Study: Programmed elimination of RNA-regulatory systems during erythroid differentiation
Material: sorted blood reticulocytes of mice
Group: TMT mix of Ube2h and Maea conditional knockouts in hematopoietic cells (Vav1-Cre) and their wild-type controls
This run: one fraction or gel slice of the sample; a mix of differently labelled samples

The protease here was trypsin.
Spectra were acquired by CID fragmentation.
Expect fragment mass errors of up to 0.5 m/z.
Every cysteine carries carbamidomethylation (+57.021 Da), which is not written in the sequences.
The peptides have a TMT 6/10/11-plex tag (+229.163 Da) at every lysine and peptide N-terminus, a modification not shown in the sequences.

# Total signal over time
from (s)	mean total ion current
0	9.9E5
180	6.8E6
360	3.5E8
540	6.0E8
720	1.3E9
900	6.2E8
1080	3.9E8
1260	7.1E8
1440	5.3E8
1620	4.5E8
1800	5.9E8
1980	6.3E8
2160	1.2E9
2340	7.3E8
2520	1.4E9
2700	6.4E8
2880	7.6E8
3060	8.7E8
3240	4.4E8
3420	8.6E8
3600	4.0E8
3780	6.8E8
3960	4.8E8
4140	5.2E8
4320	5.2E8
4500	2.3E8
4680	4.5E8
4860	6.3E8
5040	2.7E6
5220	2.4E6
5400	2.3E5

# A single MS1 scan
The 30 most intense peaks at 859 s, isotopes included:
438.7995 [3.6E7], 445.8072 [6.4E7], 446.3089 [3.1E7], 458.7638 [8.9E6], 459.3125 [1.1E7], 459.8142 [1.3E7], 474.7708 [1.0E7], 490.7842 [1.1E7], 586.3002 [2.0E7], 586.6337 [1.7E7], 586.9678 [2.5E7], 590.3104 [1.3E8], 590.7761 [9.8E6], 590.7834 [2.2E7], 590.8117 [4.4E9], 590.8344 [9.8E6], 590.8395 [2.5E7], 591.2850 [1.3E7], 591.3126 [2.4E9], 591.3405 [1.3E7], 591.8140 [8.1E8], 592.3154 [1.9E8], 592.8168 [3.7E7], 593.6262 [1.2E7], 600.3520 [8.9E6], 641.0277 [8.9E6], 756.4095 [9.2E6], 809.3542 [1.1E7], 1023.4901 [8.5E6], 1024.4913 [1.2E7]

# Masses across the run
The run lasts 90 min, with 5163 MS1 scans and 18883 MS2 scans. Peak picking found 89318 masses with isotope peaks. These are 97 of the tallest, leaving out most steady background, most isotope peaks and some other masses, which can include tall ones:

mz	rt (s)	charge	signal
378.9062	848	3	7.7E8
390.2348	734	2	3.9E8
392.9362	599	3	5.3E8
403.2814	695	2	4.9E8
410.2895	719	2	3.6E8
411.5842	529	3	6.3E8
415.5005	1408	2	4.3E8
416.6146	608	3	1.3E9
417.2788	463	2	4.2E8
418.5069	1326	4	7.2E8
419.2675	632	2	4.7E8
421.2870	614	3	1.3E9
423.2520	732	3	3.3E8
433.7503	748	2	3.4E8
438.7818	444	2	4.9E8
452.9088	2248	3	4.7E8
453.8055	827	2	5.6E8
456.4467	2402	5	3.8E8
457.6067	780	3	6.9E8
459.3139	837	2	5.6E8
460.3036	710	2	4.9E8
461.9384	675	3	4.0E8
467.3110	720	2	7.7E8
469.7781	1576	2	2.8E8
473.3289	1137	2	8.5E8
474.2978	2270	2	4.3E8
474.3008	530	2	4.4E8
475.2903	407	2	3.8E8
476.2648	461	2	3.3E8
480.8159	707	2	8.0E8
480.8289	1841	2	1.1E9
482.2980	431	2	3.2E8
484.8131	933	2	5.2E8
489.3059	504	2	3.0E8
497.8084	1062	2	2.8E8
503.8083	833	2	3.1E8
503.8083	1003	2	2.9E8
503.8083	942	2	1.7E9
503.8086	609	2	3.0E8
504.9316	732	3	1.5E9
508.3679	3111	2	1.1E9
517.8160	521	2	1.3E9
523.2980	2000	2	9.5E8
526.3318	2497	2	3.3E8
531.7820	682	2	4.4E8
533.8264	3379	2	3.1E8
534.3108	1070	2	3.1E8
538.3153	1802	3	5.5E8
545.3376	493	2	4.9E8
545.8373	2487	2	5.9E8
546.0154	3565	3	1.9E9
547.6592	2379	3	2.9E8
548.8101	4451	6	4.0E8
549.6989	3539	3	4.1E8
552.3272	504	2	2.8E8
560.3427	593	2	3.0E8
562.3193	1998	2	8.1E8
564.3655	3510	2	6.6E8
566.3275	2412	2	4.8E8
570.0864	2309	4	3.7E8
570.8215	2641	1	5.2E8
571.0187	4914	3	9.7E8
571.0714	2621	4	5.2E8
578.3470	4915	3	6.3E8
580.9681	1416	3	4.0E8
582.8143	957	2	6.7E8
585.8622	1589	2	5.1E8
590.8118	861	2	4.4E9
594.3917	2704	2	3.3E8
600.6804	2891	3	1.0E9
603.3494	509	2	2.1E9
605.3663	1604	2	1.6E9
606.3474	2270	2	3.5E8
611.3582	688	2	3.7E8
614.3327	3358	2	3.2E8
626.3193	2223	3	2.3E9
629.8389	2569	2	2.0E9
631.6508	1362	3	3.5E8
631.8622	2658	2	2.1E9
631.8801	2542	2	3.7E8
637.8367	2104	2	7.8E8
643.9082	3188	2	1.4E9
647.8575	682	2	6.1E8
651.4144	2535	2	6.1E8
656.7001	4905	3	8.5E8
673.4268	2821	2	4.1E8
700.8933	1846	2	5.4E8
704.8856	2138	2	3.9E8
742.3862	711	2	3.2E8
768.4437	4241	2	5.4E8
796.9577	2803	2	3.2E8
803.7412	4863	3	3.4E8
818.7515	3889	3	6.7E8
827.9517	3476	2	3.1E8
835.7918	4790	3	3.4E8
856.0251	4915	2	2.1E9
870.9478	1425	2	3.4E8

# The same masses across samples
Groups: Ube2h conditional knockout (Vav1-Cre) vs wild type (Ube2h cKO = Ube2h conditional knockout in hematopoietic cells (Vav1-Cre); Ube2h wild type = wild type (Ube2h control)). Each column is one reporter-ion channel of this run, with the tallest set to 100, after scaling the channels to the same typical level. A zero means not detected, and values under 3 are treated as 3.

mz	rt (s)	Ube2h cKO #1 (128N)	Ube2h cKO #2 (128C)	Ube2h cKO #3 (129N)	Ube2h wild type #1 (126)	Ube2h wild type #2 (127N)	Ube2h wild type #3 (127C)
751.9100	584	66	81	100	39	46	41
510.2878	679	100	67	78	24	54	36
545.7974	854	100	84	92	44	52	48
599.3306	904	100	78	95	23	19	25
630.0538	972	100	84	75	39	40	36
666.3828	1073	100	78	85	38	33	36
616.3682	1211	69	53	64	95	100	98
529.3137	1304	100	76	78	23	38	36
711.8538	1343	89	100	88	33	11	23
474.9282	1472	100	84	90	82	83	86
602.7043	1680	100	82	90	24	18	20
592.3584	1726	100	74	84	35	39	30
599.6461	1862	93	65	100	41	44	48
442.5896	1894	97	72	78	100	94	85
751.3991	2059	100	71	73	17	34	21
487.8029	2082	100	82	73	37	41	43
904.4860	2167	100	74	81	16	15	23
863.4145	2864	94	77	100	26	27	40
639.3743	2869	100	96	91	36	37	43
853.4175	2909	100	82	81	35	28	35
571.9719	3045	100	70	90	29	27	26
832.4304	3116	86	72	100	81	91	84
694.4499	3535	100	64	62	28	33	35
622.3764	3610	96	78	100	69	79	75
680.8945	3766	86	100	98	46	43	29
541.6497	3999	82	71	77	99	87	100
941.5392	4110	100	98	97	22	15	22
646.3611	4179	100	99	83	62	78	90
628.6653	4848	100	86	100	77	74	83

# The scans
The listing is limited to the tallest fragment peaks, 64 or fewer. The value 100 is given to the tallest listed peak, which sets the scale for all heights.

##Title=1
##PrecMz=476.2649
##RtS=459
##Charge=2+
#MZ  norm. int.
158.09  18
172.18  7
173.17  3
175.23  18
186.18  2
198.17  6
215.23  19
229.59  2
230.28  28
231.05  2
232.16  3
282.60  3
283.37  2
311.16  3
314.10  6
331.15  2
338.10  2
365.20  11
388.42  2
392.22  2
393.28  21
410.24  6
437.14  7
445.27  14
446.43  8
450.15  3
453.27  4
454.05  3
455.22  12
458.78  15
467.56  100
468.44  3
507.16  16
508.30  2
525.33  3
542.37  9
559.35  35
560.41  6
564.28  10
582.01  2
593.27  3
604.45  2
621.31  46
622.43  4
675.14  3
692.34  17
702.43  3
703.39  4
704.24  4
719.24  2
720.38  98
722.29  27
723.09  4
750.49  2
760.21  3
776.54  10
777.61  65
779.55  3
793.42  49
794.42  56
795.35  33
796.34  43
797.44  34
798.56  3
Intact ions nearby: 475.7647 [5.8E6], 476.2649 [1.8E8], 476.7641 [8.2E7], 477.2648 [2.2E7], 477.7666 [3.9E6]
Ion assignments:
* 175.23 = y1
* 232.16 = y2
* 331.15 = y3
* 445.27 = y5
* 559.35 = y6
* 393.28 = b1
* 507.16 = b2
* 564.28 = b3
* 621.31 = b4
* 720.38 = b5
* 158.09 = y1-NH3
* 314.10 = y3-NH3
* 542.37 = y6-NH3
* 702.43 = b5-H2O
* 703.39 = b5-NH3
* 365.20 = a1
* 467.56 = prec-H2O++
* 508.30 = b2 iso1
* 560.41 = y6 iso1
* 622.43 = b4 iso1
Possible peptides:
- YNGGVGR, firm, 99%
Source protein: Large ribosomal subunit protein uL22 (Rpl17, Q9CPR4)

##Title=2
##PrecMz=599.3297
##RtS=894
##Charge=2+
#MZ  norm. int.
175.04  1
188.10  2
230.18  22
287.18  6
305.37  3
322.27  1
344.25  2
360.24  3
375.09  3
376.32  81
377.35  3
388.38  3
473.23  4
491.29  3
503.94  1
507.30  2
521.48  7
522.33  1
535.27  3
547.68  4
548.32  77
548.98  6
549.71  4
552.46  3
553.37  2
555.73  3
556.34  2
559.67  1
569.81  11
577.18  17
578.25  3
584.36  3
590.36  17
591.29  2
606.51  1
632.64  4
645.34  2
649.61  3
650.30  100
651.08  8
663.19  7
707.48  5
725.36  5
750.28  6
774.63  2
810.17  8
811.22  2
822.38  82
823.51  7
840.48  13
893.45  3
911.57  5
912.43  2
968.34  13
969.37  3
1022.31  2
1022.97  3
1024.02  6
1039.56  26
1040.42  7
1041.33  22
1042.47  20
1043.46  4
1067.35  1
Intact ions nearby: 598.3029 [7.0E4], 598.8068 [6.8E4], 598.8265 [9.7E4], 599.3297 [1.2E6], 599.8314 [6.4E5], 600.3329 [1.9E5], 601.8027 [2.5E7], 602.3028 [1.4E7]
Ion assignments:
* 376.32 = y1
* 491.29 = y2
* 548.32 = y3
* 911.57 = y6
* 287.18 = b1
* 388.38 = b2
* 535.27 = b3
* 650.30 = b4
* 707.48 = b5
* 822.38 = b6
* 473.23 = y2-H2O
* 645.34 = y4-H2O
* 893.45 = y6-H2O
* 360.24 = a2
* 507.30 = a3
* 590.36 = prec-H2O++
* 377.35 = y1 iso1
* 823.51 = b6 iso1
* 912.43 = y6 iso1
Possible peptides:
- GTFDGDK, firm, 99%
Source protein: Pumilio homolog 1 (Pum1, Q80U78)

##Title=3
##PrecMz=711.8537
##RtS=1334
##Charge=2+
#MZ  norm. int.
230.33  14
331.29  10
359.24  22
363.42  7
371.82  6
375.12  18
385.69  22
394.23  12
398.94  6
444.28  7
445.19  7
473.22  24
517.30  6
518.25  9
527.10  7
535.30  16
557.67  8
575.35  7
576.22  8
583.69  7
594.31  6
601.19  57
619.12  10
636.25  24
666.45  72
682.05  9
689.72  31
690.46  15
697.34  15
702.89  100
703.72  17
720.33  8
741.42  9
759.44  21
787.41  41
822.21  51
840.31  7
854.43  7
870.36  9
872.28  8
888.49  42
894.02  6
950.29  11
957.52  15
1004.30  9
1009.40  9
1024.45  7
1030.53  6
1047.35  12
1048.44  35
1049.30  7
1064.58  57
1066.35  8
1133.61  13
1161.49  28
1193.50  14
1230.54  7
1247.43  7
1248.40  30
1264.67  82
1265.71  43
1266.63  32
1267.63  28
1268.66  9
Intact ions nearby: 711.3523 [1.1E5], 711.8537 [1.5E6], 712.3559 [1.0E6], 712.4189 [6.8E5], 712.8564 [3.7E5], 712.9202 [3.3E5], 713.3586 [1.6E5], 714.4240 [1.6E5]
Ion assignments:
* 375.12 = y3
* 535.30 = y4
* 636.25 = y5
* 822.21 = y6
* 950.29 = y7
* 1064.58 = y8
* 359.24 = b1
* 473.22 = b2
* 601.19 = b3
* 787.41 = b4
* 888.49 = b5
* 1048.44 = b6
* 1161.49 = b7
* 1248.40 = b8
* 517.30 = y4-H2O
* 518.25 = y4-NH3
* 1047.35 = y8-NH3
* 870.36 = b5-H2O
* 1030.53 = b6-H2O
* 1230.54 = b8-H2O
* 331.29 = a1
* 445.19 = a2
* 702.89 = prec-H2O++
* 1049.30 = b6 iso1
Possible peptides:
- ENQWTCISR, firm, 99%
Source protein: Muskelin (Mkln1, O89050)

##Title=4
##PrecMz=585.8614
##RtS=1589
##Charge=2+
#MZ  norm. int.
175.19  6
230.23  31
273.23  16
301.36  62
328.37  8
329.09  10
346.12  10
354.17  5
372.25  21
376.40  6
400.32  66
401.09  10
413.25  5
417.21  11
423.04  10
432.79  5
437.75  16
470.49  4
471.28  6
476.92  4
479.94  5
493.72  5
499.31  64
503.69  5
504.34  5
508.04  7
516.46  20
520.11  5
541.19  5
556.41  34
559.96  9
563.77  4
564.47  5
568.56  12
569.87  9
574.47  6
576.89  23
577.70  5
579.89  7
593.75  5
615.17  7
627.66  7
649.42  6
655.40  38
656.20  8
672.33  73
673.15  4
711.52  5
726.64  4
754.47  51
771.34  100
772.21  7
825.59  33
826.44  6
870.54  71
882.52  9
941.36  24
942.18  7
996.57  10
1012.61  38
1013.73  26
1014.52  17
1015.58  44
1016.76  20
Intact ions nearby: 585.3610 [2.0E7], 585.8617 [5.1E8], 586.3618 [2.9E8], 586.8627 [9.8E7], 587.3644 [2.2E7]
Ion assignments:
* 175.19 = y1
* 346.12 = y4
* 417.21 = y5
* 516.46 = y6
* 672.33 = y8
* 771.34 = y9
* 870.54 = y10
* 301.36 = b1
* 400.32 = b2
* 499.31 = b3
* 556.41 = b4
* 655.40 = b5
* 754.47 = b6
* 825.59 = b7
* 882.52 = b8
* 996.57 = b10
* 329.09 = y4-NH3
* 273.23 = a1
* 372.25 = a2
* 471.28 = a3
* 576.89 = prec-H2O++
* 673.15 = y8 iso1
* 772.21 = y9 iso1
* 826.44 = b7 iso1
Possible peptides:
- AVVGVVAGGGR, firm, 99%
Source protein: Large ribosomal subunit protein uL2 (Rpl8, P62918)

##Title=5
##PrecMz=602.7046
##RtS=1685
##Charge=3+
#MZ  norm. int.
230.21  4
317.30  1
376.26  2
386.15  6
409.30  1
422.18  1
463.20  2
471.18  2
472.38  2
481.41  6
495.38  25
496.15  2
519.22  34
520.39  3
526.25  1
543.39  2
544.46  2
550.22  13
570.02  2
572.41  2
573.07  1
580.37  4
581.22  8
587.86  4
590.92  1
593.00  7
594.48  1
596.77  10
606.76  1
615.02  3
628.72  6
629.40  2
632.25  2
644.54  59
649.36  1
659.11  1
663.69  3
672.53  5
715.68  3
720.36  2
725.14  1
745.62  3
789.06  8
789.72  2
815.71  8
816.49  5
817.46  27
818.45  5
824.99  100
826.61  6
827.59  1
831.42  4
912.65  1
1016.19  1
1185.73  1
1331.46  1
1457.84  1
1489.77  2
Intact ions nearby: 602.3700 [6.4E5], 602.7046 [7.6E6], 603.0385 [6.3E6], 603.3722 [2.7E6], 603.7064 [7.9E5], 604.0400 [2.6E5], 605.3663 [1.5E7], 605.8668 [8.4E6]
Ion assignments:
* 463.20 = y2
* 550.22 = y3
* 720.36 = y5
* 817.46 = y6
* 587.86 = y7++
* 644.54 = y8++
* 745.62 = y10++
* 519.22 = b3
* 632.25 = b4
* 495.38 = b5++
* 572.41 = b7++
* 628.72 = b8++
* 672.53 = b9++
* 386.15 = b2-H2O
* 596.77 = prec-H2O+++
* 520.39 = b3 iso1
* 818.45 = y6 iso1
Possible peptides:
- SSDIKPGLSSK, firm, 99%
Source protein: FMR1-interacting protein NUFIP2 (Nufip2, Q5F2E7)

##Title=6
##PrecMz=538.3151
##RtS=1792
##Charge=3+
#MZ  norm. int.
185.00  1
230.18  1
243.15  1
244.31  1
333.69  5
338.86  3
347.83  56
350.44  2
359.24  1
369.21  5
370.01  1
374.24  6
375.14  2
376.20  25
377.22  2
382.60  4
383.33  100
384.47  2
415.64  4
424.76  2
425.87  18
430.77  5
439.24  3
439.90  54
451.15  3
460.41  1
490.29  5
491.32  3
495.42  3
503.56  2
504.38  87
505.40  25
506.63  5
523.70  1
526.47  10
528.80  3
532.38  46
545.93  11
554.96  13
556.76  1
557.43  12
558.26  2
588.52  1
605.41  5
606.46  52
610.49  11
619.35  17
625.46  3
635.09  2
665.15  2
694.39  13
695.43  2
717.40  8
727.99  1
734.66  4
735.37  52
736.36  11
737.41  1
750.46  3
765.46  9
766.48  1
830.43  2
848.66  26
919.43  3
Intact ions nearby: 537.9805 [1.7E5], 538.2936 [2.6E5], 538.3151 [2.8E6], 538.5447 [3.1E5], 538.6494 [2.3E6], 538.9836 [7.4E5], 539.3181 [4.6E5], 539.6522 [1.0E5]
Ion assignments:
* 376.20 = y1
* 606.46 = y3
* 735.37 = y4
* 848.66 = y5
* 919.43 = y6
* 528.80 = y7++
* 557.43 = b3
* 694.39 = b4
* 347.83 = b4++
* 765.46 = b5
* 383.33 = b5++
* 439.90 = b6++
* 504.38 = b7++
* 554.96 = b8++
* 619.35 = b9++
* 717.40 = y4-H2O
* 545.93 = b8-H2O++
* 610.49 = b9-H2O++
* 532.38 = prec-H2O+++
* 377.22 = y1 iso1
* 558.26 = b3 iso1
* 695.43 = b4 iso1
* 736.36 = y4 iso1
* 766.48 = b5 iso1
Possible peptides:
- VIDHAIETEK, firm, 99%
Source protein: Spectrin beta chain, erythrocytic (Sptb, P15508)

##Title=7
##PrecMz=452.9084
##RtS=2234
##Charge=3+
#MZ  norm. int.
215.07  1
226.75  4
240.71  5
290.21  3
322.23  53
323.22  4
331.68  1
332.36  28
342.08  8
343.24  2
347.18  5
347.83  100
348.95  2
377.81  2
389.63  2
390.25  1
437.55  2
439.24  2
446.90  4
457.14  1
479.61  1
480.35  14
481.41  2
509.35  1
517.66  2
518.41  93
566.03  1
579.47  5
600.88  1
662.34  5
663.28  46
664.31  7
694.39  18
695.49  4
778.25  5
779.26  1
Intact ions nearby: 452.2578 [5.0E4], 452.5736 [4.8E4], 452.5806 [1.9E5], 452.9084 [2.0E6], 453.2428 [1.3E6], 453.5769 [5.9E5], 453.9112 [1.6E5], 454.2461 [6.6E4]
Ion assignments:
* 322.23 = y2
* 663.28 = y5
* 332.36 = y5++
* 778.25 = y6
* 439.24 = y7++
* 480.35 = b2
* 240.71 = b2++
* 579.47 = b3
* 290.21 = b3++
* 694.39 = b4
* 347.83 = b4++
* 518.41 = b7++
* 481.41 = b2 iso1
* 664.31 = y5 iso1
* 695.49 = b4 iso1
* 779.26 = y6 iso1
Possible peptides:
- LHVDPEN[+0.9840]FR, firm, 99%
Source protein: Hemoglobin subunit beta-1 (Hbb-b1, P02088) (or a close relative)

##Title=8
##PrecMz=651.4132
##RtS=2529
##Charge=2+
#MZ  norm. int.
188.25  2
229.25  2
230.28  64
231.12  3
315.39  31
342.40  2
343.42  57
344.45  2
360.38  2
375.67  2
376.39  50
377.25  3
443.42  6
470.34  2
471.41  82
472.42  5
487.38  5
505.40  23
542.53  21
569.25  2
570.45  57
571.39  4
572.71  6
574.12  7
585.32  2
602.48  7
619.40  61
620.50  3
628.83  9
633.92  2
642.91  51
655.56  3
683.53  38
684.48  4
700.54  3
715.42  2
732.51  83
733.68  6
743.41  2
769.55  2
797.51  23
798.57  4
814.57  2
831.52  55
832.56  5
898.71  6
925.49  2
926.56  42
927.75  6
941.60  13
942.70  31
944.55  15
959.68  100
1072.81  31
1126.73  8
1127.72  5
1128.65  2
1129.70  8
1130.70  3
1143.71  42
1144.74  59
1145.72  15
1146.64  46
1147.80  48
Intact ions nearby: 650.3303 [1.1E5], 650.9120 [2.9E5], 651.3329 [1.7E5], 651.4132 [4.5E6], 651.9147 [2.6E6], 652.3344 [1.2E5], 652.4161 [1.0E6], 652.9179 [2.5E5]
Ion assignments:
* 376.39 = y1
* 505.40 = y2
* 619.40 = y3
* 732.51 = y4
* 831.52 = y5
* 959.68 = y6
* 343.42 = b1
* 471.41 = b2
* 570.45 = b3
* 683.53 = b4
* 797.51 = b5
* 926.56 = b6
* 487.38 = y2-H2O
* 602.48 = y3-NH3
* 814.57 = y5-NH3
* 941.60 = y6-H2O
* 315.39 = a1
* 443.42 = a2
* 542.53 = a3
* 655.56 = a4
* 898.71 = a6
* 377.25 = y1 iso1
* 472.42 = b2 iso1
* 571.39 = b3 iso1
* 620.50 = y3 iso1
* 684.48 = b4 iso1
* 733.68 = y4 iso1
* 798.57 = b5 iso1
* 832.56 = y5 iso1
* 927.75 = b6 iso1
Possible peptides:
- IQVLNEK, firm, 99%
Source protein: Spectrin alpha chain, erythrocytic 1 (Spta1, P08032)

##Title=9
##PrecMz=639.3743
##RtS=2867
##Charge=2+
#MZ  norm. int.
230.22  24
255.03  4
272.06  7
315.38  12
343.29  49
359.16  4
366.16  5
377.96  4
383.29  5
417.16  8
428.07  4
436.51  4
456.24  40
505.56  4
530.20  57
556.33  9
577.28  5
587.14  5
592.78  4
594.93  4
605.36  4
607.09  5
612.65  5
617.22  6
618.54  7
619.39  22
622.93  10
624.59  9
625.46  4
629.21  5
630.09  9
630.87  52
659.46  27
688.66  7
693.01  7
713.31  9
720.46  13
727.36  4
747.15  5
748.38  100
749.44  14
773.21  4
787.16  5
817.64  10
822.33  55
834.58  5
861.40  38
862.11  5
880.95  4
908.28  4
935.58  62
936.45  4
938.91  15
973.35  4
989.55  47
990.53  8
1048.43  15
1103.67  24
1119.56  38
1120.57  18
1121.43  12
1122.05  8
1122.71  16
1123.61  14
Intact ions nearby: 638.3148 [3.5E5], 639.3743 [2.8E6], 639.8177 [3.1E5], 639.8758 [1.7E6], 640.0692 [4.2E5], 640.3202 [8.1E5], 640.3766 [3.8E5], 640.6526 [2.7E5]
Ion assignments:
* 417.16 = y3
* 530.20 = y4
* 659.46 = y5
* 822.33 = y6
* 935.58 = y7
* 343.29 = b1
* 456.24 = b2
* 619.39 = b3
* 748.38 = b4
* 861.40 = b5
* 989.55 = b6
* 1103.67 = b7
* 272.06 = y2-NH3
* 315.38 = a1
* 720.46 = a4
* 630.09 = prec-H2O++
* 749.44 = b4 iso1
* 936.45 = y7 iso1
* 990.53 = b6 iso1
Possible peptides:
- LLYEIQNR, firm, 99%
Source protein: OTU domain-containing protein 4 (Otud4, B2RRE7)

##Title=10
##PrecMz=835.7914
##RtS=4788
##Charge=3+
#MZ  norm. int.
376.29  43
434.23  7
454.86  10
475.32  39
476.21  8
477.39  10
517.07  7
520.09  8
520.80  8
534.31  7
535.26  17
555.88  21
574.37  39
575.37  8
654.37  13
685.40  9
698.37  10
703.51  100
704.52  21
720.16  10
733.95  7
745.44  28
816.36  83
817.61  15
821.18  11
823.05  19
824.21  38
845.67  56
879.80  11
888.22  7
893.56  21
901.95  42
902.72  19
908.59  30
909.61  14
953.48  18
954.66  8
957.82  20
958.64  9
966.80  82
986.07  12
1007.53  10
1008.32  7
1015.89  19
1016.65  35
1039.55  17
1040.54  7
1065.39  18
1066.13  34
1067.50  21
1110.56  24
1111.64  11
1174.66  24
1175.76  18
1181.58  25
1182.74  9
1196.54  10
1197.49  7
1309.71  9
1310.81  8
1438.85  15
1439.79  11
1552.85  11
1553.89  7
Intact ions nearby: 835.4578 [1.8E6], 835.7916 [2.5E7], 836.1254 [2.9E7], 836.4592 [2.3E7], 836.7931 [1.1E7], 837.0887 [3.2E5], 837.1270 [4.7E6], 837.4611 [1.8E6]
Ion assignments:
* 376.29 = y1
* 475.32 = y2
* 574.37 = y3
* 703.51 = y4
* 816.36 = y5
* 953.48 = y6
* 477.39 = y6++
* 1067.50 = y7
* 534.31 = y7++
* 1196.54 = y8
* 698.37 = y10++
* 733.95 = y11++
* 986.07 = y15++
* 434.23 = b2
* 535.26 = b3
* 745.44 = b5
* 908.59 = b6
* 454.86 = b6++
* 1039.55 = b7
* 1110.56 = b8
* 555.88 = b8++
* 1181.58 = b9
* 1309.71 = b10
* 1438.85 = b11
* 720.16 = b11++
* 1552.85 = b12
* 845.67 = b13++
* 901.95 = b14++
* 966.80 = b15++
* 1015.89 = b16++
* 1065.39 = b17++
* 685.40 = y4-H2O
* 654.37 = y9-NH3++ or y9-H2O++
* 476.21 = y2 iso1
* 575.37 = y3 iso1
* 704.52 = y4 iso1
* 909.61 = b6 iso1
* 954.66 = y6 iso1
* 1040.54 = b7 iso1
* 1111.64 = b8 iso1
* 1182.74 = b9 iso1
* 1197.49 = y8 iso1
* 1310.81 = b10 iso1
* 1439.79 = b11 iso1
* 1553.89 = b12 iso1
Possible peptides:
- GFTPLYMAAQENHLEVVK, firm, 99%
Source protein: Ankyrin-1 (Ank1, Q02357) (or a close relative)

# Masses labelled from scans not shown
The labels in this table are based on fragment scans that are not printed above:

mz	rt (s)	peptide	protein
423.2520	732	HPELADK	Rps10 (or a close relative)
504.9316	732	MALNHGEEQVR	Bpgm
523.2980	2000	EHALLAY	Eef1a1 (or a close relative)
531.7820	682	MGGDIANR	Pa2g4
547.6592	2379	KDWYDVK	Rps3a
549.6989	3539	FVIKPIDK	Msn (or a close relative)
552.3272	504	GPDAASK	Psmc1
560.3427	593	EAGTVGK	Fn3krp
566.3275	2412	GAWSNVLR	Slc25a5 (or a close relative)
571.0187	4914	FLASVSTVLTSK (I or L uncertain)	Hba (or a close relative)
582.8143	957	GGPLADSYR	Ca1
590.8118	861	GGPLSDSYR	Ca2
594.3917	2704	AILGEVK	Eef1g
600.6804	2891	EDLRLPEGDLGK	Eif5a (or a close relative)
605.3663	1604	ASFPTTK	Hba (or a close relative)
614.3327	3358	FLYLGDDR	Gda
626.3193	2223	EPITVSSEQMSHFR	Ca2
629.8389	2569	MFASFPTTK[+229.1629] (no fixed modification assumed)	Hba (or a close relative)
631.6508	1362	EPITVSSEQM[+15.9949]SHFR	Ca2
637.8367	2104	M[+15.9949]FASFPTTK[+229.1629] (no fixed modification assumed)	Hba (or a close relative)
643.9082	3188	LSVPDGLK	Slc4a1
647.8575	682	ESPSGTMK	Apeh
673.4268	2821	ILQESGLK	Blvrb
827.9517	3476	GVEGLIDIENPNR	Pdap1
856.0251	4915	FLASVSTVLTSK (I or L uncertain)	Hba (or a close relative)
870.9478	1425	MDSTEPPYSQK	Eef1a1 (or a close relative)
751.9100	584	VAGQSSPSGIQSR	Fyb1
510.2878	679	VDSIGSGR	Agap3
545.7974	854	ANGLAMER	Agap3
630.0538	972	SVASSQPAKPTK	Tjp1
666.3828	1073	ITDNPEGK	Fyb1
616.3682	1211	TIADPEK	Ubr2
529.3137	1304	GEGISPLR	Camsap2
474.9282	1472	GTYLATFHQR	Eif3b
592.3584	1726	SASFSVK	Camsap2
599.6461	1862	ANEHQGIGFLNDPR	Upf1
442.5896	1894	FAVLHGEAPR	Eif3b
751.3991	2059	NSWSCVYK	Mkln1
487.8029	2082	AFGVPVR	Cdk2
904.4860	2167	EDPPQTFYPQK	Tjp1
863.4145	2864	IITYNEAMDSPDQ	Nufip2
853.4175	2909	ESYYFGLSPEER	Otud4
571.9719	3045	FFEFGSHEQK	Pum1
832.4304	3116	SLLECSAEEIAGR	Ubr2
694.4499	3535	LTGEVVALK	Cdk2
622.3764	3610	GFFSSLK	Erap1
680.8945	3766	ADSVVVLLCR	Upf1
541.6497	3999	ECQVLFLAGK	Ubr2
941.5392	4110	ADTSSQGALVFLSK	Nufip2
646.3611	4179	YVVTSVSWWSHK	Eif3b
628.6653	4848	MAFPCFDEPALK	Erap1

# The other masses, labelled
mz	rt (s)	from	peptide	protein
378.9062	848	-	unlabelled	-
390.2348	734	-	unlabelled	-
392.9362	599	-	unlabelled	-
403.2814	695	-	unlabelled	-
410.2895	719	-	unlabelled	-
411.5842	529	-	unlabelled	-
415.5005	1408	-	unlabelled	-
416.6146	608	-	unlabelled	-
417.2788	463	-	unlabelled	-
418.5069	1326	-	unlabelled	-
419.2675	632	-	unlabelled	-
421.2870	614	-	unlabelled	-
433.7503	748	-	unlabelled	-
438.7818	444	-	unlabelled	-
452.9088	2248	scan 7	LHVDPEN[+0.9840]FR	Hbb-b1 (or a close relative)
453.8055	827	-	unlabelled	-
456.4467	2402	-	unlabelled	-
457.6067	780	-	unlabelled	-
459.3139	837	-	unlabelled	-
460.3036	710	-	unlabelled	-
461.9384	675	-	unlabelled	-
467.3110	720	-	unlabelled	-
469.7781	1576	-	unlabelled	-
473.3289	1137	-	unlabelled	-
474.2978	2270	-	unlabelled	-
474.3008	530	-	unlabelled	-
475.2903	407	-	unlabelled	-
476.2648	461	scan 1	YNGGVGR	Rpl17
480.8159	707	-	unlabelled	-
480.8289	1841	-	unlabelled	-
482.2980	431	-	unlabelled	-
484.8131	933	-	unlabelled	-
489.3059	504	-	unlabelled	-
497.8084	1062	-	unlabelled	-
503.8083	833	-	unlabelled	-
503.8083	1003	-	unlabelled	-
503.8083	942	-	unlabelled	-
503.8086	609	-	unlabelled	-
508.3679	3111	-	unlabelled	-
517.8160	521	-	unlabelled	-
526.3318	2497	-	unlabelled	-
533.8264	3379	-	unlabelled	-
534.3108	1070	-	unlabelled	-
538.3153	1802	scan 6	VIDHAIETEK	Sptb
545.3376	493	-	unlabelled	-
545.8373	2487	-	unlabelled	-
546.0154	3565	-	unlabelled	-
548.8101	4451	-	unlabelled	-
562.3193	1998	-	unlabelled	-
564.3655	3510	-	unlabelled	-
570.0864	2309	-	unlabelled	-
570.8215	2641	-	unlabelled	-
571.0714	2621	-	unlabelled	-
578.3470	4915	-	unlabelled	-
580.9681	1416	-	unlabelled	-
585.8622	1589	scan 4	AVVGVVAGGGR	Rpl8
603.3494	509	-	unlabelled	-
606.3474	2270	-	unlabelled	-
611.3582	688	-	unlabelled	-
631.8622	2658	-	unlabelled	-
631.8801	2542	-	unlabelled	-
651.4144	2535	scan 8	IQVLNEK	Spta1
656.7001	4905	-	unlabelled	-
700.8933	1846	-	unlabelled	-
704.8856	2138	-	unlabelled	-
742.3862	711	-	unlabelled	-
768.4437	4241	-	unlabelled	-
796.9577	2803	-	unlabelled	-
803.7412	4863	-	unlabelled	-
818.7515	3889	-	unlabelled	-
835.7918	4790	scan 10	GFTPLYMAAQENHLEVVK	Ank1 (or a close relative)
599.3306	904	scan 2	GTFDGDK	Pum1
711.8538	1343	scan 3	ENQWTCISR	Mkln1
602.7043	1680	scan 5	SSDIKPGLSSK	Nufip2
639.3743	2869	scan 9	LLYEIQNR	Otud4

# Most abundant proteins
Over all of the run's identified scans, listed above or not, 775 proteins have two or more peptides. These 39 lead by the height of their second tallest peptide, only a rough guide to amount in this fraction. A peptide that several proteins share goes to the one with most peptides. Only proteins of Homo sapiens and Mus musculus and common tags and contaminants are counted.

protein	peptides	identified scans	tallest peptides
Carbonic anhydrase 2 (Ca2, P00920)	12	34	4.4E9 2.3E9 1.3E8
Hemoglobin subunit alpha (Hba, P01942)	22	64	2.1E9 2.0E9 1.6E9
Elongation factor 1-alpha 1 (Eef1a1, P10126) (or a close relative)	14	25	9.5E8 7.5E8 5.8E8
Acylamino-acid-releasing enzyme (Apeh, Q8R146)	4	6	6.1E8 2.7E8 1.0E8
Hemoglobin subunit beta-1 (Hbb-b1, P02088)	31	69	4.7E8 2.6E8 2.2E8
Bisphosphoglycerate mutase (Bpgm, P15327)	10	16	1.5E9 2.2E8 9.7E7
T-complex protein 1 subunit eta (Cct7, P80313)	6	10	1.6E8 1.6E8 1.1E7
Band 3 anion transport protein (Slc4a1, P04919)	9	13	1.4E9 1.5E8 4.2E7
Ketosamine-3-kinase (Fn3krp, Q8K274)	4	4	3.0E8 1.4E8 3.7E6
Spectrin beta chain, erythrocytic (Sptb, P15508)	25	32	5.5E8 9.8E7 9.4E7
Ankyrin-1 (Ank1, Q02357)	20	29	3.4E8 8.6E7 8.2E7
Large ribosomal subunit protein uL22 (Rpl17, Q9CPR4)	4	4	3.3E8 8.5E7 2.2E7
Clathrin heavy chain 1 (Cltc, Q68FD5)	16	24	8.7E7 7.7E7 7.4E7
E3 ubiquitin-protein ligase RNF123 (Rnf123, Q5XPI3)	4	5	9.0E7 7.6E7 7.1E6
Eukaryotic translation initiation factor 3 subunit L (Eif3l, Q8QZY1)	3	4	1.6E8 7.4E7 1.0E7
Keratin, type II cytoskeletal 1 (KRT1, P04264, Homo sapiens), a common contaminant	12	17	1.9E8 7.2E7 1.8E7
Spectrin alpha chain, erythrocytic 1 (Spta1, P08032)	24	31	6.1E8 6.8E7 5.1E7
Actin, cytoplasmic 2 (Actg1, P63260) (or a close relative)	8	10	1.6E8 6.8E7 7.5E6
Polyadenylate-binding protein 1 (Pabpc1, P29341)	8	8	1.5E8 6.7E7 6.5E6
Exportin-7 (Xpo7, Q9EPK7)	14	19	7.7E7 6.5E7 4.4E7
Dynamin-2 (Dnm2, P39054)	5	7	9.7E7 6.0E7 3.0E7
Aspartate aminotransferase, mitochondrial (Got2, P05202)	10	14	7.6E7 5.8E7 1.6E7
26S proteasome regulatory subunit 7 (Psmc2, P46471)	7	8	2.2E8 5.8E7 1.5E7
Thioredoxin-dependent peroxide reductase, mitochondrial (Prdx3, P20108)	4	5	1.6E8 5.8E7 1.3E7
ADP/ATP translocase 2 (Slc25a5, P51881)	6	8	4.8E8 5.7E7 1.3E7
Elongation factor 1-delta (Eef1d, P57776)	3	5	1.3E8 5.7E7 6.5E6
Solute carrier family 25 member 3 (Slc25a3, Q8VEM8)	2	3	8.0E7 5.3E7
Small ribosomal subunit protein eS1 (Rps3a, P97351)	5	6	2.9E8 5.1E7 1.3E7
Eukaryotic translation initiation factor 3 subunit A (Eif3a, P23116)	11	13	2.2E8 5.0E7 2.2E7
Cytosolic 5'-nucleotidase 3A (Nt5c3a, Q9D020)	3	10	1.1E8 5.0E7 4.4E6
Heat shock cognate 71 kDa protein (Hspa8, P63017)	8	11	7.6E7 4.9E7 4.5E6
Heat shock protein HSP 90-beta (Hsp90ab1, P11499)	7	11	2.8E8 4.9E7 8.8E6
Proliferation-associated protein 2G4 (Pa2g4, P50580)	4	9	4.4E8 4.9E7 5.4E6
ATP synthase F(1) complex subunit alpha, mitochondrial (Atp5f1a, Q03265)	5	5	2.1E8 4.7E7 3.0E6
Eukaryotic translation initiation factor 3 subunit B (Eif3b, Q8JZQ9)	6	7	1.1E8 4.6E7 3.3E6
Alanine--tRNA ligase, cytoplasmic (Aars1, Q8BGQ7)	5	6	7.7E7 4.4E7 1.9E6
Long-chain-fatty-acid--CoA ligase 1 (Acsl1, P41216)	6	6	8.3E7 4.3E7 4.4E6
Transferrin receptor protein 1 (Tfrc, Q62351)	6	12	1.5E8 4.1E7 1.6E7
26S proteasome regulatory subunit 8 (Psmc5, P62196)	5	8	4.4E7 4.1E7 1.1E7

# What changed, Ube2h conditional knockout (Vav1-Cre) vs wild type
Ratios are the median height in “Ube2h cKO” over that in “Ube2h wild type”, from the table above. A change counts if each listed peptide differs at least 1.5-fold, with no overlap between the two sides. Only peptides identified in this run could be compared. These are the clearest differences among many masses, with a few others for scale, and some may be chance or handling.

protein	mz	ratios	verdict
FMR1-interacting protein NUFIP2 (Nufip2, Q5F2E7)	602.7043, 863.4145, 941.5392	4.5, 3.5, 4.5	higher in Ube2h cKO
Pumilio homolog 1 (Pum1, Q80U78)	599.3306, 571.9719	4.1, 3.3	higher in Ube2h cKO
Muskelin (Mkln1, O89050)	711.8538, 751.3991	3.9, 3.5	higher in Ube2h cKO
Tight junction protein 1 (Tjp1, P39447)	904.4860, 630.0538	5.1, 2.2	higher in Ube2h cKO
OTU domain-containing protein 4 (Otud4, B2RRE7)	639.3743, 853.4175	2.6, 2.3	higher in Ube2h cKO
Calmodulin-regulated spectrin-associated protein 2 (Camsap2, Q8C1B1)	529.3137, 592.3584	2.2, 2.4	higher in Ube2h cKO
Regulator of nonsense transcripts 1 (Upf1, Q9EPU0)	599.6461, 680.8945	2.1, 2.3	higher in Ube2h cKO
FYN-binding protein 1 (Fyb1, O35601)	751.9100, 666.3828	1.98, 2.4	higher in Ube2h cKO
Arf-GAP with GTPase, ANK repeat and PH domain-containing protein 3 (Agap3, Q8VHH5)	545.7974, 510.2878	1.9, 2.2	higher in Ube2h cKO
Cyclin-dependent kinase 2 (Cdk2, P97377)	694.4499, 487.8029	1.9, 2	higher in Ube2h cKO
Endoplasmic reticulum aminopeptidase 1 (Erap1, Q9EQH2)	622.3764, 628.6653	1.3, 1.3	no clear change
Eukaryotic translation initiation factor 3 subunit B (Eif3b, Q8JZQ9)	442.5896, 474.9282, 646.3611	0.83, 1.1, 1.3	no clear change
E3 ubiquitin-protein ligase UBR2 (Ubr2, Q6WKZ8)	616.3682, 541.6497, 832.4304	0.65, 0.78, 1	no clear change

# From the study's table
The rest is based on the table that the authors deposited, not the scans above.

# Mouse blood reticulocyte proteome after hematopoietic deletion of the E2 enzyme Ube2h [1-231 of 463]

Reticulocytes were sorted from the blood of mice in which Ube2h was deleted throughout the hematopoietic system with Vav1-Cre, and from wild-type controls. UBE2H is a ubiquitin-conjugating enzyme that works with the CTLH (GID) E3 ligase. In late erythropoiesis the CTLH complex is thought to drive the degradation of many RNA-regulatory proteins. Losing UBE2H should therefore let CTLH substrates persist into the reticulocyte stage.

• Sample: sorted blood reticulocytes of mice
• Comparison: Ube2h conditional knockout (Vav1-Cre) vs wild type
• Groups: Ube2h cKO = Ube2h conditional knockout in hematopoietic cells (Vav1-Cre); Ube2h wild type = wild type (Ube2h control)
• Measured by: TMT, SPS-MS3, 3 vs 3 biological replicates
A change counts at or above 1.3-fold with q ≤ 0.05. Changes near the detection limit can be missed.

Of 2672 proteins compared, 333 were higher and 130 lower in “Ube2h cKO” than in “Ube2h wild type”.

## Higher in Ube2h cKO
• Tns1 Tensin-1 [7.9×, 3/3 agree]
• Mkln1 Muskelin [4.9×, 3/3 agree]
• Ranbp9 Ran-binding protein 9 [4.6×, 3/3 agree]
• Aamp Angio-associated migratory protein [4.4×, 3/3 agree]
• Tjp1 Tight junction protein 1 [4.1×, 3/3 agree]
• Nufip2 FMR1-interacting protein NUFIP2 [4×, 3/3 agree]
• Pum1 Pumilio homolog 1 [3.3×, 3/3 agree]
• Cnn3 Calponin-3 [3.3×, 3/3 agree]
• Csde1 Cold shock domain-containing protein E1 [3.2×, 3/3 agree]
• Caprin1 Caprin-1 [3.1×, 3/3 agree]
• Ubap2 Ubiquitin-associated protein 2 [3×, 3/3 agree]
• Helz Probable helicase with zinc finger domain [3×, 3/3 agree]
• Usp32 Ubiquitin carboxyl-terminal hydrolase 32 [2.9×, 3/3 agree]
• Otud4 OTU domain-containing protein 4 [2.8×, 3/3 agree]
• Atxn2 Ataxin-2 [2.6×, 3/3 agree]
• Golga2 Golgin subfamily A member 2 [2.6×, 3/3 agree]
• Edc3 Enhancer of mRNA-decapping protein 3 [2.6×, 3/3 agree]
• Ranbp10 Ran-binding protein 10 [2.6×, 3/3 agree]
• Uri1 Unconventional prefoldin RPB5 interactor [2.5×, 3/3 agree]
• Ythdf1 YTH domain-containing family protein 1 [2.5×, 3/3 agree]
• Clip1 CAP-Gly domain-containing linker protein 1 [2.5×, 3/3 agree]
• Lsm12 Protein LSM12 [2.5×, 3/3 agree]
• Camsap2 Calmodulin-regulated spectrin-associated protein 2 [2.5×, 3/3 agree]
• Ankhd1 Ankyrin repeat and KH domain-containing 1 [2.4×, 3/3 agree]
• Me3 NADP-dependent malic enzyme, mitochondrial [2.4×, 3/3 agree]
• Atxn2l Ataxin-2-like protein [2.4×, 3/3 agree]
• Pih1d1 PIH1 domain-containing protein 1 [2.4×, 3/3 agree]
• Gch1 GTP cyclohydrolase 1 [2.4×, 3/3 agree]
• Fyb1 FYN-binding protein 1 [2.4×, 3/3 agree]
• Ncl Nucleolin [2.4×, 3/3 agree]
• Gid8 Glucose-induced degradation protein 8 homolog [2.3×, 3/3 agree]
• Npm1 Nucleophosmin [2.3×, 3/3 agree]
• Snrpd3 Small nuclear ribonucleoprotein Sm D3 [2.3×, 3/3 agree]
• Ppat Amidophosphoribosyltransferase [2.3×, 3/3 agree]
• Dock11 Dedicator of cytokinesis protein 11 [2.2×, 3/3 agree]
• Rpap3 RNA polymerase II-associated protein 3 [2.2×, 3/3 agree]
• Cluh Clustered mitochondria protein homolog [2.2×, 3/3 agree]
• Tab3 TGF-beta-activated kinase 1 and MAP3K7-binding protein 3 [2.2×, 3/3 agree]
• Tnrc6b Trinucleotide repeat-containing gene 6B protein [2.2×, 3/3 agree]
• Sec14l1 SEC14-like protein 1 [2.2×, 3/3 agree]
• Ddx6 Probable ATP-dependent RNA helicase DDX6 [2.2×, 3/3 agree]
• Aftph Aftiphilin [2.2×, 3/3 agree]
• Dicer1 Endoribonuclease Dicer [2.2×, 3/3 agree]
• Cd2ap CD2-associated protein [2.2×, 3/3 agree]
• Hspbp1 Hsp70-binding protein 1 [2.1×, 3/3 agree]
• Arfip1 Arfaptin-1 [2.1×, 3/3 agree]
• Cdk2 Cyclin-dependent kinase 2 [2.1×, 3/3 agree]
• Fip1l1 Pre-mRNA 3'-end-processing factor FIP1 [2×, 3/3 agree]
• Znf598 E3 ubiquitin-protein ligase ZNF598 [2×, 3/3 agree]
• Blzf1 Golgin-45 [2×, 3/3 agree]
• Itch E3 ubiquitin-protein ligase Itchy [2×, 3/3 agree]
• Tf Serotransferrin [2×, 3/3 agree]
• Ubap2l Ubiquitin-associated protein 2-like [2×, 3/3 agree]
• Fxr2 Fragile X mental retardation syndrome-related protein 2 [2×, 3/3 agree]
• Gemin5 Gem-associated protein 5 [2×, 3/3 agree]
• Tab2 TGF-beta-activated kinase 1 and MAP3K7-binding protein 2 [2×, 3/3 agree]
• Rexo2 Oligoribonuclease, mitochondrial [2×, 3/3 agree]
• Agap3 Arf-GAP with GTPase, ANK repeat and PH domain-containing protein 3 [2×, 3/3 agree]
• Dnmt1 DNA (cytosine-5)-methyltransferase 1 [2×, 3/3 agree]
• Atp13a1 Endoplasmic reticulum transmembrane helix translocase [2×, 3/3 agree]
• Pan3 PAN2-PAN3 deadenylation complex subunit Pan3 [2×, 3/3 agree]
• Cks2 Cyclin-dependent kinases regulatory subunit 2 [1.9×, 3/3 agree]
• Prrc2c Protein PRRC2C [1.9×, 3/3 agree]
• Tdrd3 Tudor domain-containing protein 3 [1.9×, 3/3 agree]
• Mtf1 Metal regulatory transcription factor 1 [1.9×, 3/3 agree]
• Sorbs1 Sorbin and SH3 domain-containing protein 1 [1.9×, 3/3 agree]
• Gart Trifunctional purine biosynthetic protein adenosine-3 [1.9×, 3/3 agree]
• Fdps Farnesyl pyrophosphate synthase [1.9×, 3/3 agree]
• Fxr1 RNA-binding protein FXR1 [1.9×, 3/3 agree]
• Inhca Inhibitor of carbonic anhydrase [1.9×, 3/3 agree]
• Pum2 Pumilio homolog 2 [1.9×, 3/3 agree]
• Cdk1 Cyclin-dependent kinase 1 [1.9×, 3/3 agree]
• Txlna Alpha-taxilin [1.9×, 3/3 agree]
• Cnot2 CCR4-NOT transcription complex subunit 2 [1.9×, 3/3 agree]
• Adss2 Adenylosuccinate synthetase isozyme 2 [1.8×, 3/3 agree]
• Tmed9 Transmembrane emp24 domain-containing protein 9 [1.8×, 3/3 agree]
• Srpra Signal recognition particle receptor subunit alpha [1.8×, 3/3 agree]
• Upf1 Regulator of nonsense transcripts 1 [1.8×, 3/3 agree]
• Arhgap21 Rho GTPase-activating protein 21 [1.8×, 3/3 agree]
• Apbb1ip Amyloid beta A4 precursor protein-binding family B member 1-interacting protein [1.8×, 3/3 agree]
• Mat2a S-adenosylmethionine synthase isoform type-2 [1.8×, 3/3 agree]
• Strap Serine-threonine kinase receptor-associated protein [1.8×, 3/3 agree]
• Inpp5b Type II inositol 1,4,5-trisphosphate 5-phosphatase [1.8×, 3/3 agree]
• Gmps GMP synthase [glutamine-hydrolyzing] [1.8×, 3/3 agree]
• Micall2 MICAL-like protein 2 [1.8×, 3/3 agree]
• Txlng Gamma-taxilin [1.8×, 3/3 agree]
• G3bp2 Ras GTPase-activating protein-binding protein 2 [1.8×, 3/3 agree]
• Clasp2 CLIP-associating protein 2 [1.8×, 3/3 agree]
• Syncrip Heterogeneous nuclear ribonucleoprotein Q [1.8×, 3/3 agree]
• Septin9 Septin-9 [1.8×, 3/3 agree]
• Gemin2 Gem-associated protein 2 [1.8×, 3/3 agree]
• Dennd4c DENN domain-containing protein 4C [1.8×, 3/3 agree]
• Prxl2a Peroxiredoxin-like 2 activated in M-CSF stimulated monocytes [1.8×, 3/3 agree]
• Tfg TFG protein [1.8×, 3/3 agree]
• Ankrd17 Ankyrin repeat domain-containing protein 17 [1.8×, 3/3 agree]
• Washc2 WASH complex subunit 2 [1.8×, 3/3 agree]
• Fryl FRY-like transcription coactivator [1.8×, 3/3 agree]
• Top3b DNA topoisomerase 3-beta-1 [1.8×, 3/3 agree]
• Cep85 Centrosomal protein of 85 kDa [1.8×, 3/3 agree]
• Lrrfip2 Leucine-rich repeat flightless-interacting protein 2 [1.8×, 3/3 agree]
• Clasp1 CLIP-associating protein 1 [1.8×, 3/3 agree]
• Cnot3 CCR4-NOT transcription complex subunit 3 [1.7×, 3/3 agree]
• Uap1 UDP-N-acetylhexosamine pyrophosphorylase [1.7×, 3/3 agree]
• Zc3hav1 Zinc finger CCCH-type antiviral protein 1 [1.7×, 3/3 agree]
• Wdr26 WD repeat-containing protein 26 [1.7×, 3/3 agree]
• Ddx39b Spliceosome RNA helicase Ddx39b [1.7×, 3/3 agree]
• Nherf1 Na(+)/H(+) exchange regulatory cofactor NHE-RF1 [1.7×, 3/3 agree]
• Mia3 Transport and Golgi organization protein 1 homolog [1.7×, 3/3 agree]
• Numb Protein numb homolog [1.7×, 3/3 agree]
• Tex2 Testis-expressed protein 2 [1.7×, 3/3 agree]
• Srpk1 SRSF protein kinase 1 [1.7×, 3/3 agree]
• Fmr1 Synaptic functional regulator FMR1 [1.7×, 3/3 agree]
• Cnot9 CCR4-NOT transcription complex subunit 9 [1.7×, 3/3 agree]
• Gigyf2 GRB10-interacting GYF protein 2 [1.7×, 3/3 agree]
• Sec24b Sec24-related gene family, member B (S. cerevisiae) [1.7×, 3/3 agree]
• Srpk2 SRSF protein kinase 2 [1.7×, 3/3 agree]

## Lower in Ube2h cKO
• Ube2h Ubiquitin-conjugating enzyme E2 H [100×, 3/3 agree]
• Oas3 2'-5'-oligoadenylate synthase 3 [2.5×, 3/3 agree]
• Asns Asparagine synthetase [glutamine-hydrolyzing] [2.4×, 3/3 agree]
• Trim12c Tripartite motif-containing 12C [2.4×, 3/3 agree]
• Dhx58 ATP-dependent RNA helicase DHX58 [2.2×, 3/3 agree]
• Lgals9 Galectin-9 [2.2×, 3/3 agree]
• Ifit1 Antiviral innate immune response effector IFIT1 [2.1×, 3/3 agree]
• Rbbp4 Histone-binding protein RBBP4 [2×, 3/3 agree]
• Herc6 E3 ISG15--protein ligase Herc6 [2×, 3/3 agree]
• Ube2b Ubiquitin-conjugating enzyme E2 B [2×, 3/3 agree]
• Cmas CMP-N-acetylneuraminic acid synthase [1.9×, 3/3 agree]
• Dcaf12 DDB1- and CUL4-associated factor 12 [1.9×, 3/3 agree]
• Trim21 E3 ubiquitin-protein ligase TRIM21 [1.9×, 3/3 agree]
• Isg15 Ubiquitin-like protein ISG15 [1.9×, 3/3 agree]
• Ecd Protein ecdysoneless homolog [1.8×, 3/3 agree]
• Dtx3l E3 ubiquitin-protein ligase DTX3L [1.8×, 3/3 agree]
• Fam107b Protein FAM107B [1.7×, 3/3 agree]
• Ctsl Procathepsin L [1.7×, 3/3 agree]
• Pkhd1l1 Fibrocystin-L [1.7×, 3/3 agree]
• Rsad2 S-adenosylmethionine-dependent nucleotide dehydratase RSAD2 [1.7×, 3/3 agree]
• Trim10 Tripartite motif-containing protein 10 [1.7×, 3/3 agree]
• Mtr Methionine synthase [1.6×, 3/3 agree]
• Otub2 Ubiquitinyl hydrolase 1 [1.6×, 3/3 agree]
• Rbbp7 Histone-binding protein RBBP7 [1.6×, 3/3 agree]
• Cd36 Platelet glycoprotein 4 [1.6×, 3/3 agree]
• Sqor Sulfide:quinone oxidoreductase, mitochondrial [1.6×, 3/3 agree]
• Ankle1 Ankyrin repeat and LEM domain-containing protein 1 [1.6×, 3/3 agree]
• Ctsd Cathepsin D [1.5×, 3/3 agree]
• Telo2 Telomere length regulation protein TEL2 homolog [1.5×, 3/3 agree]
• Stat1 Signal transducer and activator of transcription [1.5×, 3/3 agree]
• Ube2l6 Ubiquitin/ISG15-conjugating enzyme E2 L6 [1.5×, 3/3 agree]
• Parp14 Protein mono-ADP-ribosyltransferase PARP14 [1.5×, 3/3 agree]
• Ppp2r2d Serine/threonine-protein phosphatase 2A 55 kDa regulatory subunit B delta isoform [1.5×, 3/3 agree]
• Rangap1 Ran GTPase-activating protein 1 [1.5×, 3/3 agree]
• Tusc1 Tumor suppressor candidate gene 1 protein homolog [1.5×, 3/3 agree]
• Prcp Lysosomal Pro-X carboxypeptidase [1.5×, 3/3 agree]
• Adi1 Acireductone dioxygenase [1.5×, 3/3 agree]
• Naa40 N-alpha-acetyltransferase 40 [1.5×, 3/3 agree]
• Naca Nascent polypeptide-associated complex subunit alpha, muscle-specific form [1.5×, 3/3 agree]
• Grhpr Glyoxylate reductase/hydroxypyruvate reductase [1.5×, 3/3 agree]
• Wdr91 WD repeat-containing protein 91 [1.5×, 3/3 agree]
• Uba7 Ubiquitin-like modifier-activating enzyme 7 [1.5×, 3/3 agree]
• Parp12 Protein mono-ADP-ribosyltransferase PARP12 [1.5×, 3/3 agree]
• Wdr81 WD repeat-containing protein 81 [1.5×, 3/3 agree]
• Rnf114 E3 ubiquitin-protein ligase RNF114 [1.5×, 3/3 agree]
• Ctsb Cathepsin B [1.5×, 3/3 agree]
• Ptgr1 Prostaglandin reductase 1 [1.5×, 3/3 agree]
• Riok3 Serine/threonine-protein kinase RIO3 [1.5×, 3/3 agree]
• Klhl25 Kelch-like protein 25 [1.5×, 3/3 agree]
• M6pr Cation-dependent mannose-6-phosphate receptor [1.5×, 3/3 agree]
• Ate1 Arginyl-tRNA--protein transferase 1 [1.5×, 3/3 agree]
• Cmpk2 UMP-CMP kinase 2, mitochondrial [1.5×, 3/3 agree]
• Alad Delta-aminolevulinic acid dehydratase [1.5×, 3/3 agree]
• Ifih1 Interferon-induced helicase C domain-containing protein 1 [1.5×, 3/3 agree]
• Ca1 Carbonic anhydrase 1 [1.5×, 3/3 agree]
• Ovca2 Esterase OVCA2 [1.5×, 3/3 agree]
• Rnf213 E3 ubiquitin-protein ligase RNF213 [1.5×, 3/3 agree]
• Sri Sorcin [1.4×, 3/3 agree]
• Dnajc7 DnaJ homolog subfamily C member 7 [1.4×, 3/3 agree]
• Samhd1 Deoxynucleoside triphosphate triphosphohydrolase SAMHD1 [1.4×, 3/3 agree]
• Chordc1 Cysteine and histidine-rich domain-containing protein 1 [1.4×, 3/3 agree]
• Anp32e Acidic leucine-rich nuclear phosphoprotein 32 family member E [1.4×, 3/3 agree]
• Rhag Ammonium transporter Rh type A [1.4×, 3/3 agree]
• Cryl1 Lambda-crystallin homolog [1.4×, 3/3 agree]
• Selenbp1 Methanethiol oxidase [1.4×, 3/3 agree]
• Hdac10 Polyamine deacetylase HDAC10 [1.4×, 3/3 agree]
• Tifa TRAF-interacting protein with FHA domain-containing protein A [1.4×, 3/3 agree]
• Gale UDP-glucose 4-epimerase [1.4×, 3/3 agree]
• Epb41l2 Band 4.1-like protein 2 [1.4×, 3/3 agree]
• Pycard Apoptosis-associated speck-like protein containing a CARD [1.4×, 3/3 agree]
• Engase Cytosolic endo-beta-N-acetylglucosaminidase [1.4×, 3/3 agree]
• Ppp2r2a Serine/threonine-protein phosphatase 2A 55 kDa regulatory subunit B alpha isoform [1.4×, 3/3 agree]
• Nudcd3 NudC domain-containing protein 3 [1.4×, 3/3 agree]
• Vps29 Vacuolar protein sorting-associated protein 29 [1.4×, 3/3 agree]
• Ipo11 Importin-11 [1.4×, 3/3 agree]
• Cnbp CCHC-type zinc finger nucleic acid binding protein [1.4×, 3/3 agree]
• Herc2 E3 ubiquitin-protein ligase HERC2 [1.4×, 3/3 agree]
• Keap1 Kelch-like ECH-associated protein 1 [1.4×, 3/3 agree]
• Rnpep Aminopeptidase B [1.4×, 3/3 agree]
• Gins1 DNA replication complex GINS protein PSF1 [1.4×, 3/3 agree]
• Eipr1 EARP and GARP complex-interacting protein 1 [1.4×, 3/3 agree]
• Srp14 Signal recognition particle 14 kDa protein [1.4×, 3/3 agree]
• Hars1 Histidine--tRNA ligase, cytoplasmic [1.4×, 3/3 agree]
• Dpp8 Dipeptidyl peptidase 8 [1.4×, 3/3 agree]
• Akt2 RAC-beta serine/threonine-protein kinase [1.4×, 3/3 agree]
• Mblac1 Metallo-beta-lactamase domain-containing protein 1 [1.4×, 3/3 agree]
• Parp9 Protein mono-ADP-ribosyltransferase PARP9 [1.4×, 3/3 agree]
• Kxd1 60S ribosomal protein L40 [1.4×, 3/3 agree]
• Nt5c 5'(3')-deoxyribonucleotidase, cytosolic type [1.4×, 3/3 agree]
• Ybx3 Y-box-binding protein 3 [1.4×, 3/3 agree]
• Trip13 Pachytene checkpoint protein 2 homolog [1.4×, 3/3 agree]
• Apaf1 Apoptotic protease-activating factor 1 [1.4×, 3/3 agree]
• Elp2 Elongator complex protein 2 [1.4×, 3/3 agree]
• Mettl26 Methyltransferase-like 26 [1.4×, 3/3 agree]
• Ogfr Opioid growth factor receptor [1.4×, 3/3 agree]
• Rpl4 Large ribosomal subunit protein uL4 [1.4×, 3/3 agree]
• Pgm2 Phosphopentomutase [1.3×, 3/3 agree]
• Magohb Mago nashi protein [1.3×, 3/3 agree]
• Elp3 Elongator complex protein 3 [1.3×, 3/3 agree]
• Rnf14 E3 ubiquitin-protein ligase RNF14 [1.3×, 3/3 agree]
• Cbr1 Carbonyl reductase [NADPH] 1 [1.3×, 3/3 agree]
• Nat2 Arylamine N-acetyltransferase 2 [1.3×, 3/3 agree]
• Stmn2 Stathmin-2 [1.3×, 3/3 agree]
• Kpna3 Importin subunit alpha-4 [1.3×, 3/3 agree]
• Bst2 Bone marrow stromal antigen 2 [1.3×, 3/3 agree]
• Rnf31 E3 ubiquitin-protein ligase RNF31 [1.3×, 3/3 agree]
• Eif2ak1 Eukaryotic translation initiation factor 2-alpha kinase 1 [1.3×, 3/3 agree]
• Gstm5 Glutathione S-transferase Mu 5 [1.3×, 3/3 agree]
• Mdh1 Malate dehydrogenase, cytoplasmic [1.3×, 3/3 agree]
• Vcl Vinculin [1.3×, 3/3 agree]
• Scpep1 Retinoid-inducible serine carboxypeptidase [1.3×, 3/3 agree]
• Stmn1 Stathmin [1.3×, 3/3 agree]
• Gda Guanine deaminase [1.3×, 3/3 agree]
• Lsm2 U6 snRNA-associated Sm-like protein LSm2 [1.3×, 3/3 agree]
• Rps14 Small ribosomal subunit protein uS11 [1.3×, 3/3 agree]

Among the proteins with the largest increases are CTLH subunits and partners (Mkln1, Ranbp9, Ranbp10) and stress granule or P-body components (Nufip2, Caprin1, Atxn2, Atxn2l, Edc3, Lsm12, Pum1, Ythdf1). Several interferon-stimulated proteins are lower in knockout cells, including Oas3, Ifit1, Isg15, Rsad2, Herc6 and Dhx58. With three animals per group, this could reflect differences between individual mice as much as a direct effect of the knockout.